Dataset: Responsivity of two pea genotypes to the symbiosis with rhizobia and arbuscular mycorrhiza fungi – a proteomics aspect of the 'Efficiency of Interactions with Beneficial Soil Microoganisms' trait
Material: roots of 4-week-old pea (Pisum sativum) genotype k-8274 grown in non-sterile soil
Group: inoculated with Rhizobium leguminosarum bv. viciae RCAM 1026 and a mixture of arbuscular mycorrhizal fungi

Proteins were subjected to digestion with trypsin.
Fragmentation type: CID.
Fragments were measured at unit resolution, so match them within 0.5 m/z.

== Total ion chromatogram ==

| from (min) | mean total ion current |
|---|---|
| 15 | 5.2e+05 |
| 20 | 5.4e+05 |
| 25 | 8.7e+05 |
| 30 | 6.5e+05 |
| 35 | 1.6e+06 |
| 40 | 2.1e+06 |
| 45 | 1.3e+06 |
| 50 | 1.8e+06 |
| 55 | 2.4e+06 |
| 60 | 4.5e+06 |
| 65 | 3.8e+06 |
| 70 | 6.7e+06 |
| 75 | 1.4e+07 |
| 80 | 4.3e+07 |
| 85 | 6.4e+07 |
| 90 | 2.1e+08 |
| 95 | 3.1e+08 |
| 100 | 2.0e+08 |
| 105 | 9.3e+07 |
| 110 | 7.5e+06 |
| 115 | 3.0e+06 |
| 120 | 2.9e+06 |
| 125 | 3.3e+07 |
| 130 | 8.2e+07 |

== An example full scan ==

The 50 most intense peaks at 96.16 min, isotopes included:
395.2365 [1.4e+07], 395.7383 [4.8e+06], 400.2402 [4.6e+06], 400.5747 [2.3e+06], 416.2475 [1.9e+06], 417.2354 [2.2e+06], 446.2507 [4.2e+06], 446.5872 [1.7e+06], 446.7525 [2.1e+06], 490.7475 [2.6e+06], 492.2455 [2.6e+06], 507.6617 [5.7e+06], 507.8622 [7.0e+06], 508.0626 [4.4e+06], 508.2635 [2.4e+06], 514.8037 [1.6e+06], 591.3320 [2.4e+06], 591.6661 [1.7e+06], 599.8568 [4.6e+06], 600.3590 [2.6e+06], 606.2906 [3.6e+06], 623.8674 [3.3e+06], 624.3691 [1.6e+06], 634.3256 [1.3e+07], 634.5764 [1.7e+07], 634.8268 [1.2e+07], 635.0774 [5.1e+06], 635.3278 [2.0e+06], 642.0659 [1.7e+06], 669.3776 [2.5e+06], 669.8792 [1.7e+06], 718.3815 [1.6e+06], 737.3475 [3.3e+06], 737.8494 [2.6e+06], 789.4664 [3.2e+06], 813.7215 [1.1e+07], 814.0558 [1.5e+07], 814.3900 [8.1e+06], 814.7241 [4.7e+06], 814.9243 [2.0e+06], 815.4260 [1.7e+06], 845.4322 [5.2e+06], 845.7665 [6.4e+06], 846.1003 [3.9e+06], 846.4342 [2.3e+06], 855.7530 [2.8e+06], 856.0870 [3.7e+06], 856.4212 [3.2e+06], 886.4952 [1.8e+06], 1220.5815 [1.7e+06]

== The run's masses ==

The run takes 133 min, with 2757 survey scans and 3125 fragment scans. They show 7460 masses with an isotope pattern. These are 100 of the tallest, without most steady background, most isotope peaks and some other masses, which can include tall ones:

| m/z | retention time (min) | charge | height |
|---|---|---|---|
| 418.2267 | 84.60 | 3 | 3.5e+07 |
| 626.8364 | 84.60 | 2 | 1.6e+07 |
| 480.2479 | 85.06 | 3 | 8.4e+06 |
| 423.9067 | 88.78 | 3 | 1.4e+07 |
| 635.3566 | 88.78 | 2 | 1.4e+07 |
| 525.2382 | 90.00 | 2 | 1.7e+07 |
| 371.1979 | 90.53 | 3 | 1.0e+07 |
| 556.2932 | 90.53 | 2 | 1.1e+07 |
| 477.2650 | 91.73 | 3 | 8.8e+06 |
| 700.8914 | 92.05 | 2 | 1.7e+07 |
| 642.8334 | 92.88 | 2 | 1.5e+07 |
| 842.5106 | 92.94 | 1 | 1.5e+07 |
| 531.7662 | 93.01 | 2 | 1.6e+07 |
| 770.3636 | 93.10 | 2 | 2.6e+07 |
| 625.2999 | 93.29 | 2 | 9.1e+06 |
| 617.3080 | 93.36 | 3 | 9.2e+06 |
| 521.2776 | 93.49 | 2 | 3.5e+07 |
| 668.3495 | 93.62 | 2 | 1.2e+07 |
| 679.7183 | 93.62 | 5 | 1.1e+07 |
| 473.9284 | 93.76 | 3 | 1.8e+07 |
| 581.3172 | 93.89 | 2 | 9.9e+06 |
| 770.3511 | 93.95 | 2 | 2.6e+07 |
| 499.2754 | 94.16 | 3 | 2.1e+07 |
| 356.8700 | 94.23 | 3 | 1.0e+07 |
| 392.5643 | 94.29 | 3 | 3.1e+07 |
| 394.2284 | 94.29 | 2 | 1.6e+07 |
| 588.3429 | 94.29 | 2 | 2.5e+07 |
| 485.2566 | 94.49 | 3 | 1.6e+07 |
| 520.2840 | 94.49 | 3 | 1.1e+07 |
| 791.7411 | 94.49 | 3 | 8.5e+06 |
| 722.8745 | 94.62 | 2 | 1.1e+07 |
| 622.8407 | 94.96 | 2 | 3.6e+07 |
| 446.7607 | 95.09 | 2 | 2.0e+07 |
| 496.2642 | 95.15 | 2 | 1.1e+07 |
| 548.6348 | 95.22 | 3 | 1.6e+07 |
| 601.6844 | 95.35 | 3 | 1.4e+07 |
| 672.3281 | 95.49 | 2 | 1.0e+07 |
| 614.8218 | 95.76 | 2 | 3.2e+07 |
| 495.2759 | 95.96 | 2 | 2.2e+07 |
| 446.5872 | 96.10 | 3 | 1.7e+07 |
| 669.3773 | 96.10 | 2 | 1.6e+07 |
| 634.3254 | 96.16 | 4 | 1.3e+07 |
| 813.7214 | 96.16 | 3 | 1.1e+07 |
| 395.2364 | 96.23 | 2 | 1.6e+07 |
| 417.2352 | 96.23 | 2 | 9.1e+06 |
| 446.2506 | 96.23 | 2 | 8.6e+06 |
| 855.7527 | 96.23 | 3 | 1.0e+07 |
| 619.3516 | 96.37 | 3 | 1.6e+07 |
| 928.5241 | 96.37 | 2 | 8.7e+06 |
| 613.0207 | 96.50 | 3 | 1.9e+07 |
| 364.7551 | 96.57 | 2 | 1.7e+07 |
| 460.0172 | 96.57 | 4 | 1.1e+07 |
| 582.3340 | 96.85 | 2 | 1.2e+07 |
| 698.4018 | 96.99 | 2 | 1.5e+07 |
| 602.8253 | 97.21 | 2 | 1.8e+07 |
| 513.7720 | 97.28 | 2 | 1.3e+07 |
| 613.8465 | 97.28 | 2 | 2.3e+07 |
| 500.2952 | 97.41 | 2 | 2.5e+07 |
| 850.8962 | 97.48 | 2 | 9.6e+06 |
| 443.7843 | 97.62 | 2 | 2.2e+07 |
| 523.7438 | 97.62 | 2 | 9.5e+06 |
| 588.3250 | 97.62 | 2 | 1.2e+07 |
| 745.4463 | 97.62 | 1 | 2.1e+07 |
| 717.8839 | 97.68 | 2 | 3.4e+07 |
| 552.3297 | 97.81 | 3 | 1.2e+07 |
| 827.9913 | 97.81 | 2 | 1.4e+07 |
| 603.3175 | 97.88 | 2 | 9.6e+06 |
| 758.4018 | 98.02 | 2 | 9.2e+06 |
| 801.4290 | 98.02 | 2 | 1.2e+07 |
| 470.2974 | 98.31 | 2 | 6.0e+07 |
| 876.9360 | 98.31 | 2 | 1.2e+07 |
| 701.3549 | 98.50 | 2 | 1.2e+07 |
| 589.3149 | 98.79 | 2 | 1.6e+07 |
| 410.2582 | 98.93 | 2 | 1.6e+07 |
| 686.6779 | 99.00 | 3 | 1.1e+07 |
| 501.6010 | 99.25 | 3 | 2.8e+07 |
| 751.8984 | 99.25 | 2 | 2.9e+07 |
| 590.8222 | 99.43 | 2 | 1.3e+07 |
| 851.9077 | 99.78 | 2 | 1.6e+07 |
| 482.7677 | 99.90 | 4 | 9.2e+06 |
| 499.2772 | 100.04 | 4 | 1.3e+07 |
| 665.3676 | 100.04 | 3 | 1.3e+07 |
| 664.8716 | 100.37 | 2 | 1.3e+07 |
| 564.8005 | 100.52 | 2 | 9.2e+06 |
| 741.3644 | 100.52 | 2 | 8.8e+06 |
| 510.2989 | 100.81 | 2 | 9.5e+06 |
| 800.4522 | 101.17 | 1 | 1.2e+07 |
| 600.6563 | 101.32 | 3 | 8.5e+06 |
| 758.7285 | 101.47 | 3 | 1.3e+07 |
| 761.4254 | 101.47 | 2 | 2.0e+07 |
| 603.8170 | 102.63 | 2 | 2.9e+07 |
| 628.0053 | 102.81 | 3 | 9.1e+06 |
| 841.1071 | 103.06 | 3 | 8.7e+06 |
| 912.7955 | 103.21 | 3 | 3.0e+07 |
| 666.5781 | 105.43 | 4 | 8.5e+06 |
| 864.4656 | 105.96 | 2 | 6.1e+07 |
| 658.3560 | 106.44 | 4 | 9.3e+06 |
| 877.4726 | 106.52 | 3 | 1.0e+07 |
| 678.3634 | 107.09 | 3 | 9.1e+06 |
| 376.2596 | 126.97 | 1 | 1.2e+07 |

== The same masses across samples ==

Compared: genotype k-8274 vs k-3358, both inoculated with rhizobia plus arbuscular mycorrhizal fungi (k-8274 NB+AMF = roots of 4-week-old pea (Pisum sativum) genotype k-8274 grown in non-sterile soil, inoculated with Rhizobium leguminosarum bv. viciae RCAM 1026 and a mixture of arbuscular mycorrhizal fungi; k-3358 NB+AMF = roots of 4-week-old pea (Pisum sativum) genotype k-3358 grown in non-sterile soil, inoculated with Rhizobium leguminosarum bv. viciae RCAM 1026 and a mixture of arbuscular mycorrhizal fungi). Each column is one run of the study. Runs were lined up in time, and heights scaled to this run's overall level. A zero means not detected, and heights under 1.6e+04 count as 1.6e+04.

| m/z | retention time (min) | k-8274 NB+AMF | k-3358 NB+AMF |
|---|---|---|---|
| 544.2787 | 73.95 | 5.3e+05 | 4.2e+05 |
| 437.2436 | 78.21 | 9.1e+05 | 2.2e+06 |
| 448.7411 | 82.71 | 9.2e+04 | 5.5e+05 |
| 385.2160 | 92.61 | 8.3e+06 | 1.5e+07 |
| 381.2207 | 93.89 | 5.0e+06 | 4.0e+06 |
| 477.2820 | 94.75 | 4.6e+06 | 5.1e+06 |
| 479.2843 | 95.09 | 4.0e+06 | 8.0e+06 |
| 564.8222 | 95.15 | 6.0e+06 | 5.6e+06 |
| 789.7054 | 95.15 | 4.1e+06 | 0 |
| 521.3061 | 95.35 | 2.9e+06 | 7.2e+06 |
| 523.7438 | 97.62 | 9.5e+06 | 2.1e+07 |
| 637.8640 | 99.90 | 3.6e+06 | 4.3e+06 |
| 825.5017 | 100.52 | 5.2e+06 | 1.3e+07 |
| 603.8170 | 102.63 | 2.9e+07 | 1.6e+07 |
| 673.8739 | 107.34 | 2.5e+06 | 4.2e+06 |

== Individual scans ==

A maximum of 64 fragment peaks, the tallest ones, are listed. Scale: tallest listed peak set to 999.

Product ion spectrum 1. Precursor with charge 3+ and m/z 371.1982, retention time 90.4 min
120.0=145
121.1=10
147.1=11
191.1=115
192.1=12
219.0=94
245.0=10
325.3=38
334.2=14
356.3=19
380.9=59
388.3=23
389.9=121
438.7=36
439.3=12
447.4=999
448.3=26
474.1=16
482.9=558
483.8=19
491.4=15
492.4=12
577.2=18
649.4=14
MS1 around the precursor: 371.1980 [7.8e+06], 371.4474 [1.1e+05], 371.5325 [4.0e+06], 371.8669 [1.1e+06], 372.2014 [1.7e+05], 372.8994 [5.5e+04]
Matches: {"FADENFIKK": "85%", "FADENFKLK": "15%"}
From: Peptidyl-prolyl cis-trans isomerase (KIW84_074055, A0A9D4VQB0)
Fragment ions (best match):
- immonium F, 120.0
- a2, 191.1
- b2, 219.0
- y5²⁺, 325.3
- y6-H2O²⁺, 380.9
- y3, 388.3
- y6²⁺, 389.9
- y7²⁺, 447.4
- y8²⁺, 482.9
- b5, 577.2
- y5, 649.4

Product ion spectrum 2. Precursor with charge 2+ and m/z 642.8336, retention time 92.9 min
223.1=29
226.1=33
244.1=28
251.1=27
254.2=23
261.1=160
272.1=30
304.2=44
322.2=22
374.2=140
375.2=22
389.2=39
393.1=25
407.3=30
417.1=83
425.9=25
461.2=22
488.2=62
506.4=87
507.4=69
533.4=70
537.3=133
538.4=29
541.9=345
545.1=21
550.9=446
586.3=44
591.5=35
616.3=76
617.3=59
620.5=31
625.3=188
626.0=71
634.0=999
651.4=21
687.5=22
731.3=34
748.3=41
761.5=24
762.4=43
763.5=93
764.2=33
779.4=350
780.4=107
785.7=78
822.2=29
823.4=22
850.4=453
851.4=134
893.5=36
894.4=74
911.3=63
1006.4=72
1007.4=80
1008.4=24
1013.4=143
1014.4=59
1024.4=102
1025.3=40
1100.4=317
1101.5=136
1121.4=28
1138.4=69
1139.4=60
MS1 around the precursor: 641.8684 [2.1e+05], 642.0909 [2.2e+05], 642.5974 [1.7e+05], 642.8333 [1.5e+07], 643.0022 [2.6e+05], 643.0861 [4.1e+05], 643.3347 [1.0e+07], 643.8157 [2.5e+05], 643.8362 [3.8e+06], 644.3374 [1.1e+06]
Matches: {"LASYAQNYINK": "99%"}
From: Proteinase B (KIW84_014330, A0A9D5BMS9)
Fragment ions:
- b3-H2O, 254.2
- y2, 261.1
- b3, 272.1
- y3, 374.2
- y3 isotope, 375.2
- b4-H2O, 417.1
- b5-H2O, 488.2
- b5, 506.4
- y4, 537.3
- y4 isotope, 538.4
- y9-H2O²⁺, 541.9
- y9²⁺, 550.9
- y10²⁺, 586.3
- b6-H2O, 616.3
- parent-H2O²⁺, 634.0
- y5, 651.4
- b7-NH3, 731.3
- b7, 748.3
- y6-NH3, 762.4
- y6, 779.4
- y6 isotope, 780.4
- y7, 850.4
- y7 isotope, 851.4
- b8-H2O, 893.5
- b8-NH3, 894.4
- b8, 911.3
- b9-H2O, 1006.4
- b9-NH3, 1007.4
- b9-NH3 isotope, 1008.4
- y8, 1013.4
- y8 isotope, 1014.4
- b9, 1024.4
- b9 isotope, 1025.3
- y9, 1100.4
- y9 isotope, 1101.5
- b10-NH3, 1121.4
- b10, 1138.4
- b10 isotope, 1139.4

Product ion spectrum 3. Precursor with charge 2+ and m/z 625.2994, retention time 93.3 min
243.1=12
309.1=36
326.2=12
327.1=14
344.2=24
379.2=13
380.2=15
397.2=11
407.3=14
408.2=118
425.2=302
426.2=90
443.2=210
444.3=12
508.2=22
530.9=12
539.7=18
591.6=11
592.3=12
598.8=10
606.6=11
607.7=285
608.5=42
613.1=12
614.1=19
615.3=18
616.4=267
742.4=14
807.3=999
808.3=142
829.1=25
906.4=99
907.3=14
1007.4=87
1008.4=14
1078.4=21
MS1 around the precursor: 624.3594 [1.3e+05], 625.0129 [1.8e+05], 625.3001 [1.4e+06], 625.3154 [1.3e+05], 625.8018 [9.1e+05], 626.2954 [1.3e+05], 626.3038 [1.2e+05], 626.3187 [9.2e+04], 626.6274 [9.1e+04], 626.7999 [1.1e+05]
Matches: {"GNATVPAMEMTK": "99%"}
From: 5-methyltetrahydropteroyltriglutamate--homocysteine S-methyltransferase (KIW84_032937, A0A068LJH6)
Fragment ions:
- b4-NH3, 327.1
- b4, 344.2
- y3, 379.2
- b5-H2O, 425.2
- b5, 443.2
- b5 isotope, 444.3
- y4, 508.2
- parent-H2O²⁺, 616.4
- b8, 742.4
- y7, 807.3
- y7 isotope, 808.3
- y8, 906.4
- y8 isotope, 907.3
- y9, 1007.4
- y9 isotope, 1008.4
- y10, 1078.4

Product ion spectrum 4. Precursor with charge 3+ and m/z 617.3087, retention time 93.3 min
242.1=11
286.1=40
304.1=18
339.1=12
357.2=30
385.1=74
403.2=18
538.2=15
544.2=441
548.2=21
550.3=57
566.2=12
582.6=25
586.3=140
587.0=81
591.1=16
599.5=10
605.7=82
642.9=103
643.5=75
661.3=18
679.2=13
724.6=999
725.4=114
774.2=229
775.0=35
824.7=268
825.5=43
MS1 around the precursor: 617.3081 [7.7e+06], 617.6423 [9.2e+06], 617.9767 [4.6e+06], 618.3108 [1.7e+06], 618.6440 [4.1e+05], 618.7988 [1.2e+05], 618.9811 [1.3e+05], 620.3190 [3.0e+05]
Matches: {"SDTVYLPRDESFGHVK": "90%"}
From: Lipoxygenase (loxN3, B7Z177)
Fragment ions:
- b3-H2O, 286.1
- b3, 304.1
- b4-H2O, 385.1
- b4, 403.2
- y14-H2O³⁺ or y14-NH3³⁺, 544.2
- b5-H2O, 548.2
- b5, 566.2
- y10²⁺, 586.3
- y11²⁺, 642.9
- b6, 679.2
- y12²⁺, 724.6
- y13²⁺, 774.2
- y14²⁺, 824.7

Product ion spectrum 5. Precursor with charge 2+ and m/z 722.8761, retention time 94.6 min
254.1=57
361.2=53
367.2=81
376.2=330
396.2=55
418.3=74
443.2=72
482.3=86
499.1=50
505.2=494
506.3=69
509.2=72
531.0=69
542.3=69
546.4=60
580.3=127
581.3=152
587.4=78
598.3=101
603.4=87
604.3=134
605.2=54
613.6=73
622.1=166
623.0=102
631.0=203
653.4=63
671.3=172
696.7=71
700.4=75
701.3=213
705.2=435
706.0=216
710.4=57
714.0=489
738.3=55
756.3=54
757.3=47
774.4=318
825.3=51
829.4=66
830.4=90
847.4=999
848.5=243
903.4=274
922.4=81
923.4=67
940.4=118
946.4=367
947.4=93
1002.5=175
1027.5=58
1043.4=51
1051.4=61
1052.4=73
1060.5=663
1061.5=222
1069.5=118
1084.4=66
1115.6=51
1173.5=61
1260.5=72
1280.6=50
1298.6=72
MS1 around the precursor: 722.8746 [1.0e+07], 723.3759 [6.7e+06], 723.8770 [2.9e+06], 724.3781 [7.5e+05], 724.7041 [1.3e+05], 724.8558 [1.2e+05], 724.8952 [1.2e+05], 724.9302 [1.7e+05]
Matches: {"LASINVENVESNR": "99%"}
From: a variant or close relative of Fructose-bisphosphate aldolase, cytoplasmic isozyme 2 (P46257)
Fragment ions:
- b3-H2O, 254.1
- b4-H2O, 367.2
- y3, 376.2
- b5-NH3, 482.3
- b5, 499.1
- y4, 505.2
- y4 isotope, 506.3
- y9²⁺, 531.0
- b6-H2O, 580.3
- b6-NH3, 581.3
- b6, 598.3
- y5, 604.3
- y5 isotope, 605.2
- y11²⁺, 631.0
- y6-H2O, 700.4
- y6-NH3, 701.3
- b7-NH3, 710.4
- parent-H2O²⁺, 714.0
- y7-H2O, 829.4
- y7-NH3, 830.4
- y7, 847.4
- y7 isotope, 848.5
- b9-H2O, 922.4
- b9, 940.4
- y8, 946.4
- y8 isotope, 947.4
- y9-NH3, 1043.4
- b10-H2O, 1051.4
- b10-NH3, 1052.4
- y9, 1060.5
- y9 isotope, 1061.5
- b10, 1069.5
- y10, 1173.5
- y11, 1260.5

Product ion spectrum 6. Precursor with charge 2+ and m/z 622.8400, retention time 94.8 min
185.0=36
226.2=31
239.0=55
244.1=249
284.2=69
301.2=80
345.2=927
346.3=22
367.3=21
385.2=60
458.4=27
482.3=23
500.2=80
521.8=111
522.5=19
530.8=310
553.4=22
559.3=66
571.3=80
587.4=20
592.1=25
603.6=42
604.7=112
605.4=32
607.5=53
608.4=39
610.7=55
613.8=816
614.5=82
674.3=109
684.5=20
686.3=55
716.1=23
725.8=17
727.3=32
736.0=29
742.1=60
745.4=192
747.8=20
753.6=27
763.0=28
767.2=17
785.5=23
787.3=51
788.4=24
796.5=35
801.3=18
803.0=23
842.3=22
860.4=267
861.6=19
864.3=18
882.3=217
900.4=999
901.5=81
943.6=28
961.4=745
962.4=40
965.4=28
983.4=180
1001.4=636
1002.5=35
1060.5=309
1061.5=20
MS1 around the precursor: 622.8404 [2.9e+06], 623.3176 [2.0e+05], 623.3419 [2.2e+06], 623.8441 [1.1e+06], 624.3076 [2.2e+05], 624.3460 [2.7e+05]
Matches: {"ALVTDADTLTPK": "99%"}
From: Disease resistance response protein Pi176 (P13239)
Fragment ions:
- b2, 185.0
- y2-H2O, 226.2
- y2, 244.1
- b3, 284.2
- y3, 345.2
- b4-H2O, 367.3
- b4, 385.2
- y4, 458.4
- b5-H2O, 482.3
- b5, 500.2
- y10-H2O²⁺, 521.8
- y10²⁺, 530.8
- y5, 559.3
- b6, 571.3
- y11²⁺, 587.4
- parent-H2O²⁺, 613.8
- y6, 674.3
- b7, 686.3
- y7-H2O, 727.3
- y7, 745.4
- b8, 787.3
- b8 isotope, 788.4
- y8-H2O, 842.3
- y8, 860.4
- y8 isotope, 861.6
- b9-H2O, 882.3
- b9, 900.4
- b9 isotope, 901.5
- y9, 961.4
- y9 isotope, 962.4
- b10-H2O, 983.4
- b10, 1001.4
- b10 isotope, 1002.5
- y10, 1060.5
- y10 isotope, 1061.5

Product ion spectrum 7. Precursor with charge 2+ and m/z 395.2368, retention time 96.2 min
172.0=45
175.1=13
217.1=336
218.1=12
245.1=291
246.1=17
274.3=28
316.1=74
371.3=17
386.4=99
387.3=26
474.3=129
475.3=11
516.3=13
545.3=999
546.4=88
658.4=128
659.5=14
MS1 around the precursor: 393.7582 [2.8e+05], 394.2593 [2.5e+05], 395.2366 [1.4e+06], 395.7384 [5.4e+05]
Matches: {"MLASLVR": "99%"}
From: Peroxidase (KIW84_014619, A0A9D5BNX6)
Fragment ions:
- y1, 175.1
- a2, 217.1
- b2, 245.1
- y2, 274.3
- b3, 316.1
- parent-H2O²⁺, 386.4
- y3, 387.3
- y4, 474.3
- y4 isotope, 475.3
- b5, 516.3
- y5, 545.3
- y5 isotope, 546.4
- y6, 658.4
- y6 isotope, 659.5

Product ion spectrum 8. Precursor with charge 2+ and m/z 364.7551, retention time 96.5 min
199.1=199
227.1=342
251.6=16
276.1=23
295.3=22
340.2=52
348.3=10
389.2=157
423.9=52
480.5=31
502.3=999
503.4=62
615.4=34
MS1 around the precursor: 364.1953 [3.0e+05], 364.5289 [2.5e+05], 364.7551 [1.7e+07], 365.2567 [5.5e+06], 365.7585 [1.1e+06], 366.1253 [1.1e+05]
Matches: {"LLKIGGK": "85%", "another sequence or form": "15%"}
From: MPBQ/MBSQ family SAM-binding methyltransferase profile domain-containing protein (KIW84_063557, A0A9D4WBK0)
Fragment ions:
- a2, 199.1
- b2, 227.1
- y5, 502.3
- y5 isotope, 503.4
- y6, 615.4

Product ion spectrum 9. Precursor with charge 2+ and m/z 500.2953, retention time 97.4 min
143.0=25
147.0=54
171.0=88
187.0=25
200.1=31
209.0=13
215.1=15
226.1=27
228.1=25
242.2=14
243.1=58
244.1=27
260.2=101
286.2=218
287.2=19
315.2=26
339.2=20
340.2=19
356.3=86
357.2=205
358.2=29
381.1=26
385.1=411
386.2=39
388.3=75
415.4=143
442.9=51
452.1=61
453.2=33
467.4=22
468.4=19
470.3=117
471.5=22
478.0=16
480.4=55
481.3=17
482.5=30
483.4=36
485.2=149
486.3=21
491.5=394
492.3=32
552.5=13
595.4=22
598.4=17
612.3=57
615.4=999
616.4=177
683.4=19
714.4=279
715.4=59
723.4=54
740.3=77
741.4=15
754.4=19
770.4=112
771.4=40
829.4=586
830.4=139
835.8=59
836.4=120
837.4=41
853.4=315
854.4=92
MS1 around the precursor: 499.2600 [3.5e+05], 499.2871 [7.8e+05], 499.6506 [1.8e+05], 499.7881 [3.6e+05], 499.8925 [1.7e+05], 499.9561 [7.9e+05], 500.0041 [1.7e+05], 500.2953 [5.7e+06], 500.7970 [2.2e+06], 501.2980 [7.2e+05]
Matches: {"GLDVINQIK": "99%"}
From: Peroxidase (KIW84_014625, A0A9D5GZU7)
Fragment ions:
- a2, 143.0
- y1, 147.0
- b2, 171.0
- y2-H2O, 242.2
- y2, 260.2
- b3, 286.2
- a4, 357.2
- b4, 385.1
- b4 isotope, 386.2
- y3, 388.3
- y7²⁺, 415.4
- a5, 470.3
- b5-H2O, 480.4
- b5-H2O isotope, 481.3
- y4-NH3, 485.2
- y4-NH3 isotope, 486.3
- parent-H2O²⁺, 491.5
- b6, 612.3
- y5, 615.4
- y5 isotope, 616.4
- y6, 714.4
- y6 isotope, 715.4
- b7-NH3, 723.4
- b7, 740.3
- b7 isotope, 741.4
- y7, 829.4
- y7 isotope, 830.4
- b8-NH3, 836.4
- b8-NH3 isotope, 837.4
- b8, 853.4
- b8 isotope, 854.4

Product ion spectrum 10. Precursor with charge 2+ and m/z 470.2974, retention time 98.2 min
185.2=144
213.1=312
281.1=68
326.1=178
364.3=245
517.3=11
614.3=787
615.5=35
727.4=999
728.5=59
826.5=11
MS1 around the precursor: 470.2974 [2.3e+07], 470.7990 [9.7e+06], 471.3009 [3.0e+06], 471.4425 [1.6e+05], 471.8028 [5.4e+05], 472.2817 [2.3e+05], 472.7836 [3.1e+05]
Matches: {"LVLPGELAK": "99%"}
From: Histone H2B (KIW84_075975, A0A9D4VWT4)
Fragment ions:
- a2, 185.2
- b2, 213.1
- b3, 326.1
- y7²⁺, 364.3
- y5, 517.3
- y6, 614.3
- y6 isotope, 615.5
- y7, 727.4
- y7 isotope, 728.5
- y8, 826.5

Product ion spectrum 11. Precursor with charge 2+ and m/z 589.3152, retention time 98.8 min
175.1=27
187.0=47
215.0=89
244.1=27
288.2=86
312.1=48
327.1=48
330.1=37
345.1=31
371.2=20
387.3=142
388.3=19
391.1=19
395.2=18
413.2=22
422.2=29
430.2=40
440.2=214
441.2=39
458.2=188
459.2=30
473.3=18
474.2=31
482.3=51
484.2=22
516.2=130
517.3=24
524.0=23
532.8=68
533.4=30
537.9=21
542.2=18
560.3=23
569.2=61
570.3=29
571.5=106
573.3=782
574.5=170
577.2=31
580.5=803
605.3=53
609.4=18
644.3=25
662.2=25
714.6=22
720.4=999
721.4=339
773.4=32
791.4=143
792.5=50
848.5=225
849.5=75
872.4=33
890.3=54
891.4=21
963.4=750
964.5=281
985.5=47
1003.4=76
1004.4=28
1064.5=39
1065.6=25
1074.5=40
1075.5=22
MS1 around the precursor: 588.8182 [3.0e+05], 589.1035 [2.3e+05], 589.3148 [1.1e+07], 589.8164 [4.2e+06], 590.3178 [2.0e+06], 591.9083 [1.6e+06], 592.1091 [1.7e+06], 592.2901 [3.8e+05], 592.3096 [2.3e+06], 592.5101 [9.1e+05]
Matches: {"LTDGAFGEVLR": "99%"}
From: Sucrose synthase (Sus1, Q9T0M9)
Fragment ions:
- y1, 175.1
- a2, 187.0
- b2, 215.0
- y2, 288.2
- b3-H2O, 312.1
- b3, 330.1
- y3, 387.3
- y3 isotope, 388.3
- a5, 430.2
- b5-H2O, 440.2
- b5-H2O isotope, 441.2
- b5, 458.2
- b5 isotope, 459.2
- y9²⁺, 482.3
- y4, 516.2
- y4 isotope, 517.3
- y10²⁺, 532.8
- y5, 573.3
- y5 isotope, 574.5
- parent-H2O²⁺, 580.5
- b6, 605.3
- b7-H2O, 644.3
- b7, 662.2
- y6, 720.4
- y6 isotope, 721.4
- y7, 791.4
- y7 isotope, 792.5
- y8, 848.5
- y8 isotope, 849.5
- b9-H2O, 872.4
- b9, 890.3
- b9 isotope, 891.4
- y9, 963.4
- y9 isotope, 964.5
- b10-H2O, 985.5
- b10, 1003.4
- b10 isotope, 1004.4
- y10, 1064.5
- y10 isotope, 1065.6

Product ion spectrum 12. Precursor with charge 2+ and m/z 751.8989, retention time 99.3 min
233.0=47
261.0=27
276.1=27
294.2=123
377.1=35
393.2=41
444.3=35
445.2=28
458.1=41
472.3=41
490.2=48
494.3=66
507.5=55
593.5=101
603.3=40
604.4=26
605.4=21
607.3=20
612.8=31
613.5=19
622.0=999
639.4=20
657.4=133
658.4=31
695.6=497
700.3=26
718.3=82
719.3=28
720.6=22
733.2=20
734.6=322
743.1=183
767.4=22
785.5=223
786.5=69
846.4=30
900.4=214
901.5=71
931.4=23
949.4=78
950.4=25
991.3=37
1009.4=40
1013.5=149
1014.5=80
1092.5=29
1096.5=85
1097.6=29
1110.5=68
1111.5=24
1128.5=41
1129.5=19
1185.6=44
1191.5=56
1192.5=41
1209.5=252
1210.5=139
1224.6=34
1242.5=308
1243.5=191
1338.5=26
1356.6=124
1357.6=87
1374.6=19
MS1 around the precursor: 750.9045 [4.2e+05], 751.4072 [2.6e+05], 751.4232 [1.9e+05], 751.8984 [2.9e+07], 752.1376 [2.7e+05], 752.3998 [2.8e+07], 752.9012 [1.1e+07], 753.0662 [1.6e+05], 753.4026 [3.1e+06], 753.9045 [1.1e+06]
Matches: {"LFGGDIDKYTVFK": "99%"}
From: a variant or close relative of Bet v I/Major latex protein domain-containing protein (KIW84_044650, A0A9D4XIB7)
Fragment ions:
- a2, 233.0
- b2, 261.0
- y2-H2O, 276.1
- y2, 294.2
- y3, 393.2
- b5-H2O, 472.3
- b5, 490.2
- y4, 494.3
- y10²⁺, 593.5
- b6, 603.3
- y11²⁺, 622.0
- y5, 657.4
- y5 isotope, 658.4
- y12²⁺, 695.6
- b7-H2O, 700.3
- b7, 718.3
- b7 isotope, 719.3
- parent-H2O²⁺, 743.1
- y6-H2O, 767.4
- y6, 785.5
- y6 isotope, 786.5
- b8, 846.4
- y7, 900.4
- y7 isotope, 901.5
- b9-H2O, 991.3
- b9, 1009.4
- y8, 1013.5
- y8 isotope, 1014.5
- b10-H2O, 1092.5
- y9, 1128.5
- y9 isotope, 1129.5
- y10, 1185.6
- b11-H2O, 1191.5
- b11, 1209.5
- b11 isotope, 1210.5
- y11-H2O, 1224.6
- y11, 1242.5
- y11 isotope, 1243.5
- b12, 1356.6
- b12 isotope, 1357.6

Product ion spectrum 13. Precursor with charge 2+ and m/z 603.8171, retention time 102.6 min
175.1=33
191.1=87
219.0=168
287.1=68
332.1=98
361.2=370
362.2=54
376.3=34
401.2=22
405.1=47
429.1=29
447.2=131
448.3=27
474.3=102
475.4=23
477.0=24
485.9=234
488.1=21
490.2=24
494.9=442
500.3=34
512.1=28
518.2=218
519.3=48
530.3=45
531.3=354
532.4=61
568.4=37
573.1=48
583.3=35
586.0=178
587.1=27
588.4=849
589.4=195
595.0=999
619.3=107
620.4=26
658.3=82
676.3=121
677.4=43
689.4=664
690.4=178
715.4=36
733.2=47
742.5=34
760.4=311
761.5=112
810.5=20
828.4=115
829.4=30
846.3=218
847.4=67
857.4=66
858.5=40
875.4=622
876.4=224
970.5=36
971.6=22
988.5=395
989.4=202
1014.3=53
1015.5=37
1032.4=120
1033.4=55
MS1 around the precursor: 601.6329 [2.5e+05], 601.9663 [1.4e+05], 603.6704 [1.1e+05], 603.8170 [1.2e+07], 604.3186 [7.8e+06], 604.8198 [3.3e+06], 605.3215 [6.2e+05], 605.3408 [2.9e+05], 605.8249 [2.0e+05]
Matches: {"AFLDATGGLWR": "99%"}
From: NAD(P)H dehydrogenase (quinone) (KIW84_072770, A0A9D4VPG2)
Fragment ions:
- y1, 175.1
- a2, 191.1
- b2, 219.0
- b3, 332.1
- y2, 361.2
- y2 isotope, 362.2
- b4, 447.2
- b4 isotope, 448.3
- y3, 474.3
- y3 isotope, 475.4
- y9-H2O²⁺, 485.9
- a5, 490.2
- y9²⁺, 494.9
- b5-H2O, 500.3
- b5, 518.2
- b5 isotope, 519.3
- y4, 531.3
- y4 isotope, 532.4
- y10²⁺, 568.4
- y5, 588.4
- y5 isotope, 589.4
- parent-H2O²⁺, 595.0
- b6, 619.3
- b6 isotope, 620.4
- b7-H2O, 658.3
- b7, 676.3
- b7 isotope, 677.4
- y6, 689.4
- y6 isotope, 690.4
- b8-H2O, 715.4
- b8, 733.2
- y7-H2O, 742.5
- y7, 760.4
- y7 isotope, 761.5
- b9-H2O, 828.4
- b9-H2O isotope, 829.4
- b9, 846.3
- b9 isotope, 847.4
- y8-H2O, 857.4
- y8, 875.4
- y8 isotope, 876.4
- y9-H2O, 970.5
- y9-H2O isotope, 971.6
- y9, 988.5
- y9 isotope, 989.4
- b10, 1032.4
- b10 isotope, 1033.4

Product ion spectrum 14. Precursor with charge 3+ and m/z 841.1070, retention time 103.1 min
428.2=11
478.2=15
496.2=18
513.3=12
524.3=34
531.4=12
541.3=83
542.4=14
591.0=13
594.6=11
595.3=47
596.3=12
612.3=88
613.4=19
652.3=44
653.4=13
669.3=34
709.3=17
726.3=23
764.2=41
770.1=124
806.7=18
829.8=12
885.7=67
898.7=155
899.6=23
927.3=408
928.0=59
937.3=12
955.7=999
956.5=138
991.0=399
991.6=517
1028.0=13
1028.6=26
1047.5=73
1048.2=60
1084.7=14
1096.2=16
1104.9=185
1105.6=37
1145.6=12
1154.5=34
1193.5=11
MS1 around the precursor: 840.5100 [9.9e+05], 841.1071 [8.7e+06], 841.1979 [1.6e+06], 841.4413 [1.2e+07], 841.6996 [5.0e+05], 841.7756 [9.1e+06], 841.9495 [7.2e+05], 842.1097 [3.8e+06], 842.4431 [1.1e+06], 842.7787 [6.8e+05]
Matches: {"DVVNLAGGPSYTVELGRFDGLVSR": "90%"}
From: Peroxidase (KIW84_042540, A0A9D4XB92)
Fragment ions:
- b5-NH3, 524.3
- b5, 541.3
- b5 isotope, 542.4
- b6-NH3, 595.3
- b6-NH3 isotope, 596.3
- b6, 612.3
- b6 isotope, 613.4
- b7-NH3, 652.3
- b7-NH3 isotope, 653.4
- b7, 669.3
- b8, 726.3
- y22³⁺, 770.1
- y16²⁺, 898.7
- y17²⁺, 927.3
- y18²⁺, 955.7
- y19²⁺, 991.0
- y20²⁺, 1047.5
- y21²⁺, 1104.9
- y22²⁺, 1154.5

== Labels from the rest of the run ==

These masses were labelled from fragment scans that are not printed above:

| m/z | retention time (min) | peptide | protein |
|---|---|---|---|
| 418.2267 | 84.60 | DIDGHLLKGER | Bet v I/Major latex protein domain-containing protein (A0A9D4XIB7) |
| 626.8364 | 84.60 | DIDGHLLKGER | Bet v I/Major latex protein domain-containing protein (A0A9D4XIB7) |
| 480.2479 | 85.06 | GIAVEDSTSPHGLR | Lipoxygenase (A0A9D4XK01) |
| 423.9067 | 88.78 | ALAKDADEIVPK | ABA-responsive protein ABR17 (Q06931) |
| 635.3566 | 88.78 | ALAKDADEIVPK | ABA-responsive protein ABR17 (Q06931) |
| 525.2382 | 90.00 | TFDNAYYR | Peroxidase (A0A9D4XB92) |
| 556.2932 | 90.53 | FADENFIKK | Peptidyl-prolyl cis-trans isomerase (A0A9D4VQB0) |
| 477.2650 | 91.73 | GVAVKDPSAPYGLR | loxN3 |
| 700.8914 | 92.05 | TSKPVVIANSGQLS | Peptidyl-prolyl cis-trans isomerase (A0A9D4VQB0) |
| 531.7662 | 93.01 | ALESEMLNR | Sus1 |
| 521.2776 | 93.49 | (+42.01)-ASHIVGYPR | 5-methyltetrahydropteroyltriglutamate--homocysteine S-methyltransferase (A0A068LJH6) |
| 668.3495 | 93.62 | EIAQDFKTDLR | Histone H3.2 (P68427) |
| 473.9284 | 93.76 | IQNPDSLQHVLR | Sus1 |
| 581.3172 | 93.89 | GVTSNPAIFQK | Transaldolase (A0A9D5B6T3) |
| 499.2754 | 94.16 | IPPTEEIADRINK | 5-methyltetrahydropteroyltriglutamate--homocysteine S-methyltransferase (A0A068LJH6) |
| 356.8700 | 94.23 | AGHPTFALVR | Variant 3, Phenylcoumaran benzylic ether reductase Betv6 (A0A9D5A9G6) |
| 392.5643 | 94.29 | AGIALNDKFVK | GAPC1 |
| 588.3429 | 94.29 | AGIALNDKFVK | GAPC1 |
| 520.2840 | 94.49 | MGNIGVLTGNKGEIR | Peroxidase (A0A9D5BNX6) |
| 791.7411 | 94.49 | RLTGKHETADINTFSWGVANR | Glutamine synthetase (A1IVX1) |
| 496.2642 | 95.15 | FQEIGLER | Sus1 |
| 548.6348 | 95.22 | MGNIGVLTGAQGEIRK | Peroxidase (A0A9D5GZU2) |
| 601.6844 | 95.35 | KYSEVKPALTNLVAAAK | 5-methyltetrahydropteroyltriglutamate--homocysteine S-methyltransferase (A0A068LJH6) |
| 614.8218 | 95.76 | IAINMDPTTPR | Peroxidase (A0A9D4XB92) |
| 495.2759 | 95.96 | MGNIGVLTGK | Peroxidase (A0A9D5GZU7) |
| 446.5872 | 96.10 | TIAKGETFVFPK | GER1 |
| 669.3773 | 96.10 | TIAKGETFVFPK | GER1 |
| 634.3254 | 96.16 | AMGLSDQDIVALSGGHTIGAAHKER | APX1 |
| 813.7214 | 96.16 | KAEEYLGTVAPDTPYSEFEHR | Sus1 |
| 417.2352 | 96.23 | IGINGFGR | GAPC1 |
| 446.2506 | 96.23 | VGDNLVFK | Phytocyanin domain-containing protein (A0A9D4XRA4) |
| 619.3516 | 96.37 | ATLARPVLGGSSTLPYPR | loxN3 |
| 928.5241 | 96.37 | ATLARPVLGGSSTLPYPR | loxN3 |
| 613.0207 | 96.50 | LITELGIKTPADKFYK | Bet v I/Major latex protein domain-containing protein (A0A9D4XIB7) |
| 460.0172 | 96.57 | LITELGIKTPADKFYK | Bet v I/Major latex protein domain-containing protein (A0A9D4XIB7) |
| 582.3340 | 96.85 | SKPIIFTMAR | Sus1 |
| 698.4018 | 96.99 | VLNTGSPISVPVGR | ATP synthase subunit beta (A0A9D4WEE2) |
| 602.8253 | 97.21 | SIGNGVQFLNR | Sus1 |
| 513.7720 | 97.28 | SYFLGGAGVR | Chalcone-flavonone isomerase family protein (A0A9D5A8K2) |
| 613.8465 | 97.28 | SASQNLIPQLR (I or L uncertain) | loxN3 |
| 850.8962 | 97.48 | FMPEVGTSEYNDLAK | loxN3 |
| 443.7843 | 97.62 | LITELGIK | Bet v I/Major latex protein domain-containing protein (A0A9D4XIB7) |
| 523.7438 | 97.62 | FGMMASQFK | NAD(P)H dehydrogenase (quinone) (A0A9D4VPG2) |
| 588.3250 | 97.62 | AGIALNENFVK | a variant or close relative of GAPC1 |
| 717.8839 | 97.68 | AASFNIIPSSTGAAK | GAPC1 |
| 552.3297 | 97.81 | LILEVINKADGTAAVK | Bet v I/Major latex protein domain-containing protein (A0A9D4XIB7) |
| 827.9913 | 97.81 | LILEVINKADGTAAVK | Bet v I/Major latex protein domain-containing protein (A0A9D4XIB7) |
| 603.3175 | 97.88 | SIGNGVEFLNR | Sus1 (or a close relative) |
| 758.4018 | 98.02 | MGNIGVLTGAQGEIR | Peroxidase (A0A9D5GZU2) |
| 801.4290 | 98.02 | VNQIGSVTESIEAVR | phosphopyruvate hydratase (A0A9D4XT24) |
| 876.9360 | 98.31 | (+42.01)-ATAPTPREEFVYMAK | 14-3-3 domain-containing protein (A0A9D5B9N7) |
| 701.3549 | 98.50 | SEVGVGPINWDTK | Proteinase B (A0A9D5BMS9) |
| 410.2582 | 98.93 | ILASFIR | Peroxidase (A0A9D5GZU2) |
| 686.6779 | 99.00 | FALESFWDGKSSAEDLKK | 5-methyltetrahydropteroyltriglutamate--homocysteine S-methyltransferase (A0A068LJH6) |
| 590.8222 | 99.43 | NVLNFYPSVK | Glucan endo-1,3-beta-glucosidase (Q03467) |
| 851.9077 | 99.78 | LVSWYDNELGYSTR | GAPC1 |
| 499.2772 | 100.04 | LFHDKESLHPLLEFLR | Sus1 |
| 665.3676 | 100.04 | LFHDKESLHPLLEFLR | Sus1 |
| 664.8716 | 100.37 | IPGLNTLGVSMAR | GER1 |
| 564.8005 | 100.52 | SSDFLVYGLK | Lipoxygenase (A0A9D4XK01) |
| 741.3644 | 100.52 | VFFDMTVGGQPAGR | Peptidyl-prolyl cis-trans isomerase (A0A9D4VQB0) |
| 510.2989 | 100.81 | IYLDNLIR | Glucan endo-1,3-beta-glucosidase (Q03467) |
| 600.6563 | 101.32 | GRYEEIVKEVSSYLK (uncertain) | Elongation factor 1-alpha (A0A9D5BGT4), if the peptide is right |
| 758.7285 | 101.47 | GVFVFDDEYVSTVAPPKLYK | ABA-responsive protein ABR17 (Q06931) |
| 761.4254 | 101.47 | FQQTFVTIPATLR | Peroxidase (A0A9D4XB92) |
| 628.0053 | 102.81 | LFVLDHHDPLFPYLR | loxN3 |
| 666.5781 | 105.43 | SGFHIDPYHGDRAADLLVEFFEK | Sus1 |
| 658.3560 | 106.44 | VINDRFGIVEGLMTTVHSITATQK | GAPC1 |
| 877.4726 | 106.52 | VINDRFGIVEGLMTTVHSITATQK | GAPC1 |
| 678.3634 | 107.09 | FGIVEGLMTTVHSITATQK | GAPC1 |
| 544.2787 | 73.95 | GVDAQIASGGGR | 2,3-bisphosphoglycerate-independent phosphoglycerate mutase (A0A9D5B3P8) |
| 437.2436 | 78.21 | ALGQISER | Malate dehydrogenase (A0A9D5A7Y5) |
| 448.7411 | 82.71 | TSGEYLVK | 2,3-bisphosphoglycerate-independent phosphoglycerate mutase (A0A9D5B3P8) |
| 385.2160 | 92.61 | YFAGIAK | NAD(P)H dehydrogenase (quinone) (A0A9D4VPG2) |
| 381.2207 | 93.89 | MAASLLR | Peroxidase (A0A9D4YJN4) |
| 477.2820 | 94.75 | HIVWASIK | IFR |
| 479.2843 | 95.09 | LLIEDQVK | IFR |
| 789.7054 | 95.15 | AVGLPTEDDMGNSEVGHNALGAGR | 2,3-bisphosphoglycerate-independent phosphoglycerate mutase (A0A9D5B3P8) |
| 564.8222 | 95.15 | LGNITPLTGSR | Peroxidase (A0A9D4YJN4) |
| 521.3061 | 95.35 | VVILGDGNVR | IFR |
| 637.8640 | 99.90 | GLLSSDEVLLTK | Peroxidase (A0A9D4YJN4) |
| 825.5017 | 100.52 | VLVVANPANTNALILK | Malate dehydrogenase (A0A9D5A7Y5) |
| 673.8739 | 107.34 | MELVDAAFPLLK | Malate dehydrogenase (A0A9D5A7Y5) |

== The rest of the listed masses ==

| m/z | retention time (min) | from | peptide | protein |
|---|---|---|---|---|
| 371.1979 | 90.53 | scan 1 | FADENFIKK | Peptidyl-prolyl cis-trans isomerase (A0A9D4VQB0) |
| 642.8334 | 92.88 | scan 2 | LASYAQNYINK | Proteinase B (A0A9D5BMS9) |
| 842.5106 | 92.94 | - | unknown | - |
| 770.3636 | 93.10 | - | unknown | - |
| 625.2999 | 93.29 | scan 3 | GNATVPAMEMTK | 5-methyltetrahydropteroyltriglutamate--homocysteine S-methyltransferase (A0A068LJH6) |
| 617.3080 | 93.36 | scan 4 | SDTVYLPRDESFGHVK | loxN3 |
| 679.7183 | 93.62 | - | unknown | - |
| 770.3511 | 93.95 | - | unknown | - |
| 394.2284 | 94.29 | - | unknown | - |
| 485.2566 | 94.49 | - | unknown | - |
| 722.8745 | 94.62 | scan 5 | LASINVENVESNR | a variant or close relative of Fructose-bisphosphate aldolase, cytoplasmic isozyme 2 (P46257) |
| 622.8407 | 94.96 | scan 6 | ALVTDADTLTPK | Disease resistance response protein Pi176 (P13239) |
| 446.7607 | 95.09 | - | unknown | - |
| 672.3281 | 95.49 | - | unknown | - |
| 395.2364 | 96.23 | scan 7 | MLASLVR | Peroxidase (A0A9D5BNX6) |
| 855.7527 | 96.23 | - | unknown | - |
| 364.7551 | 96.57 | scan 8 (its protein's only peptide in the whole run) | LLKIGGK | MPBQ/MBSQ family SAM-binding methyltransferase profile domain-containing protein (A0A9D4WBK0) (rests on one peptide) |
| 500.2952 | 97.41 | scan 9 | GLDVINQIK | Peroxidase (A0A9D5GZU7) |
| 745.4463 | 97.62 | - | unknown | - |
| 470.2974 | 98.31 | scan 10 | LVLPGELAK | Histone H2B (A0A9D4VWT4) |
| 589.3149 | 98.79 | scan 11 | LTDGAFGEVLR | Sus1 |
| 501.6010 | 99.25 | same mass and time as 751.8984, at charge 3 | LFGGDIDKYTVFK | a variant or close relative of Bet v I/Major latex protein domain-containing protein (A0A9D4XIB7) |
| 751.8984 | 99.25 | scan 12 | LFGGDIDKYTVFK | a variant or close relative of Bet v I/Major latex protein domain-containing protein (A0A9D4XIB7) |
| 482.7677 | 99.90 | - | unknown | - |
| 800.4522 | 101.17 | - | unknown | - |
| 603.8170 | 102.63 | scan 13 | AFLDATGGLWR | NAD(P)H dehydrogenase (quinone) (A0A9D4VPG2) |
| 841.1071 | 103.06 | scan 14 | DVVNLAGGPSYTVELGRFDGLVSR | Peroxidase (A0A9D4XB92) |
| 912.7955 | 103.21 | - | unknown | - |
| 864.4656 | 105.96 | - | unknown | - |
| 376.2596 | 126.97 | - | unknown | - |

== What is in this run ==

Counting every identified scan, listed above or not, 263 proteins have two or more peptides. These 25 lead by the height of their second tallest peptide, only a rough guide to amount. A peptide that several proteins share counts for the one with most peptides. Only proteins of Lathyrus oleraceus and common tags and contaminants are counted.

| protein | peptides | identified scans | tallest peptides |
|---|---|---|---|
| Glyceraldehyde-3-phosphate dehydrogenase, cytosolic (GAPC1, P34922) | 14 | 18 | 3.4e+07 3.1e+07 1.6e+07 |
| Bet v I/Major latex protein domain-containing protein (KIW84_044650, A0A9D4XIB7) | 15 | 26 | 3.5e+07 2.9e+07 2.2e+07 |
| Elongation factor 1-alpha (KIW84_012118, A0A9D5BGT4) | 13 | 16 | 3.5e+07 2.2e+07 8.5e+06 |
| Peroxidase (KIW84_014625, A0A9D5GZU7) | 8 | 8 | 2.5e+07 2.2e+07 1.6e+07 |
| 5-methyltetrahydropteroyltriglutamate--homocysteine S-methyltransferase (KIW84_032937, A0A068LJH6) | 26 | 31 | 3.5e+07 2.1e+07 1.4e+07 |
| Peroxidase (KIW84_042540, A0A9D4XB92) | 9 | 11 | 3.2e+07 2.0e+07 1.7e+07 |
| Sucrose synthase (Sus1, Q9T0M9) | 47 | 68 | 1.8e+07 1.8e+07 1.6e+07 |
| Lipoxygenase (loxN3, B7Z177) | 39 | 51 | 2.3e+07 1.6e+07 9.6e+06 |
| Peroxidase (KIW84_014619, A0A9D5BNX6) | 6 | 11 | 2.1e+07 1.6e+07 1.1e+07 |
| Peroxidase (KIW84_014612, A0A9D5GZU2) | 5 | 6 | 1.6e+07 1.6e+07 9.2e+06 |
| ABA-responsive protein ABR17 (Q06931) | 10 | 16 | 1.4e+07 1.3e+07 8.4e+06 |
| Rhicadhesin receptor (GER1, Q9S8P4) | 7 | 8 | 1.6e+07 1.3e+07 3.7e+06 |
| Histone H3.2 (P68427) | 9 | 13 | 1.2e+07 1.2e+07 4.5e+06 |
| Proteinase B (KIW84_014330, A0A9D5BMS9) | 4 | 5 | 1.5e+07 1.2e+07 7.2e+06 |
| ATP synthase subunit beta (KIW84_065960, A0A9D4WEE2) | 15 | 19 | 1.5e+07 1.1e+07 8.3e+06 |
| Peptidyl-prolyl cis-trans isomerase (KIW84_074055, A0A9D4VQB0) | 9 | 14 | 1.7e+07 1.1e+07 8.8e+06 |
| NAD(P)H dehydrogenase (quinone) (KIW84_072770, A0A9D4VPG2) | 10 | 16 | 2.9e+07 9.5e+06 8.3e+06 |
| Glucan endo-1,3-beta-glucosidase (Q03467) | 3 | 3 | 1.3e+07 9.5e+06 2.7e+06 |
| Lipoxygenase (KIW84_045830, A0A9D4XK01) | 29 | 39 | 9.2e+06 8.4e+06 6.1e+06 |
| Fructose-bisphosphate aldolase, cytoplasmic isozyme 2 (P46257) | 19 | 23 | 1.1e+07 8.2e+06 8.0e+06 |
| Histone H2A (KIW84_057827, A0A9D4X383) | 4 | 4 | 9.2e+06 8.1e+06 2.2e+06 |
| S-adenosylmethionine synthase 1 (SAMS1, P49612) | 7 | 12 | 1.6e+07 8.0e+06 3.0e+06 |
| ATP synthase subunit alpha, mitochondrial (ATPA, P05493) | 16 | 19 | 8.3e+06 7.9e+06 6.0e+06 |
| Glutamine synthetase (gs, A1IVX1) | 10 | 20 | 8.5e+06 7.6e+06 4.9e+06 |
| L-ascorbate peroxidase, cytosolic (APX1, P48534) | 10 | 16 | 1.3e+07 7.4e+06 5.4e+06 |

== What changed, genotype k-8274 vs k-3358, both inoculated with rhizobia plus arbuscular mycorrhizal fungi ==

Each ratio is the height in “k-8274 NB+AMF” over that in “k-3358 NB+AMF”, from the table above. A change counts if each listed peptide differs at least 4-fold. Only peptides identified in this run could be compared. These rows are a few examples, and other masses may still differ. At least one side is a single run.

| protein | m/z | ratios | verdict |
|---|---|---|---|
| 2,3-bisphosphoglycerate-independent phosphoglycerate mutase (KIW84_033850, A0A9D5B3P8) | 789.7054, 544.2787, 448.7411 | over 260, 1.3, 0.17 | no clear change |
| Peroxidase (KIW84_024571, A0A9D4YJN4) | 564.8222, 381.2207, 637.8640 | 1.1, 1.2, 0.84 | no clear change |
| NAD(P)H dehydrogenase (quinone) (KIW84_072770, A0A9D4VPG2) | 603.8170, 523.7438, 385.2160 | 1.8, 0.45, 0.55 | no clear change |
| Isoflavone reductase (IFR, P52576) | 477.2820, 479.2843, 521.3061 | 0.9, 0.5, 0.4 | no clear change |
| Malate dehydrogenase (KIW84_063608, A0A9D5A7Y5) | 825.5017, 673.8739, 437.2436 | 0.4, 0.6, 0.41 | no clear change |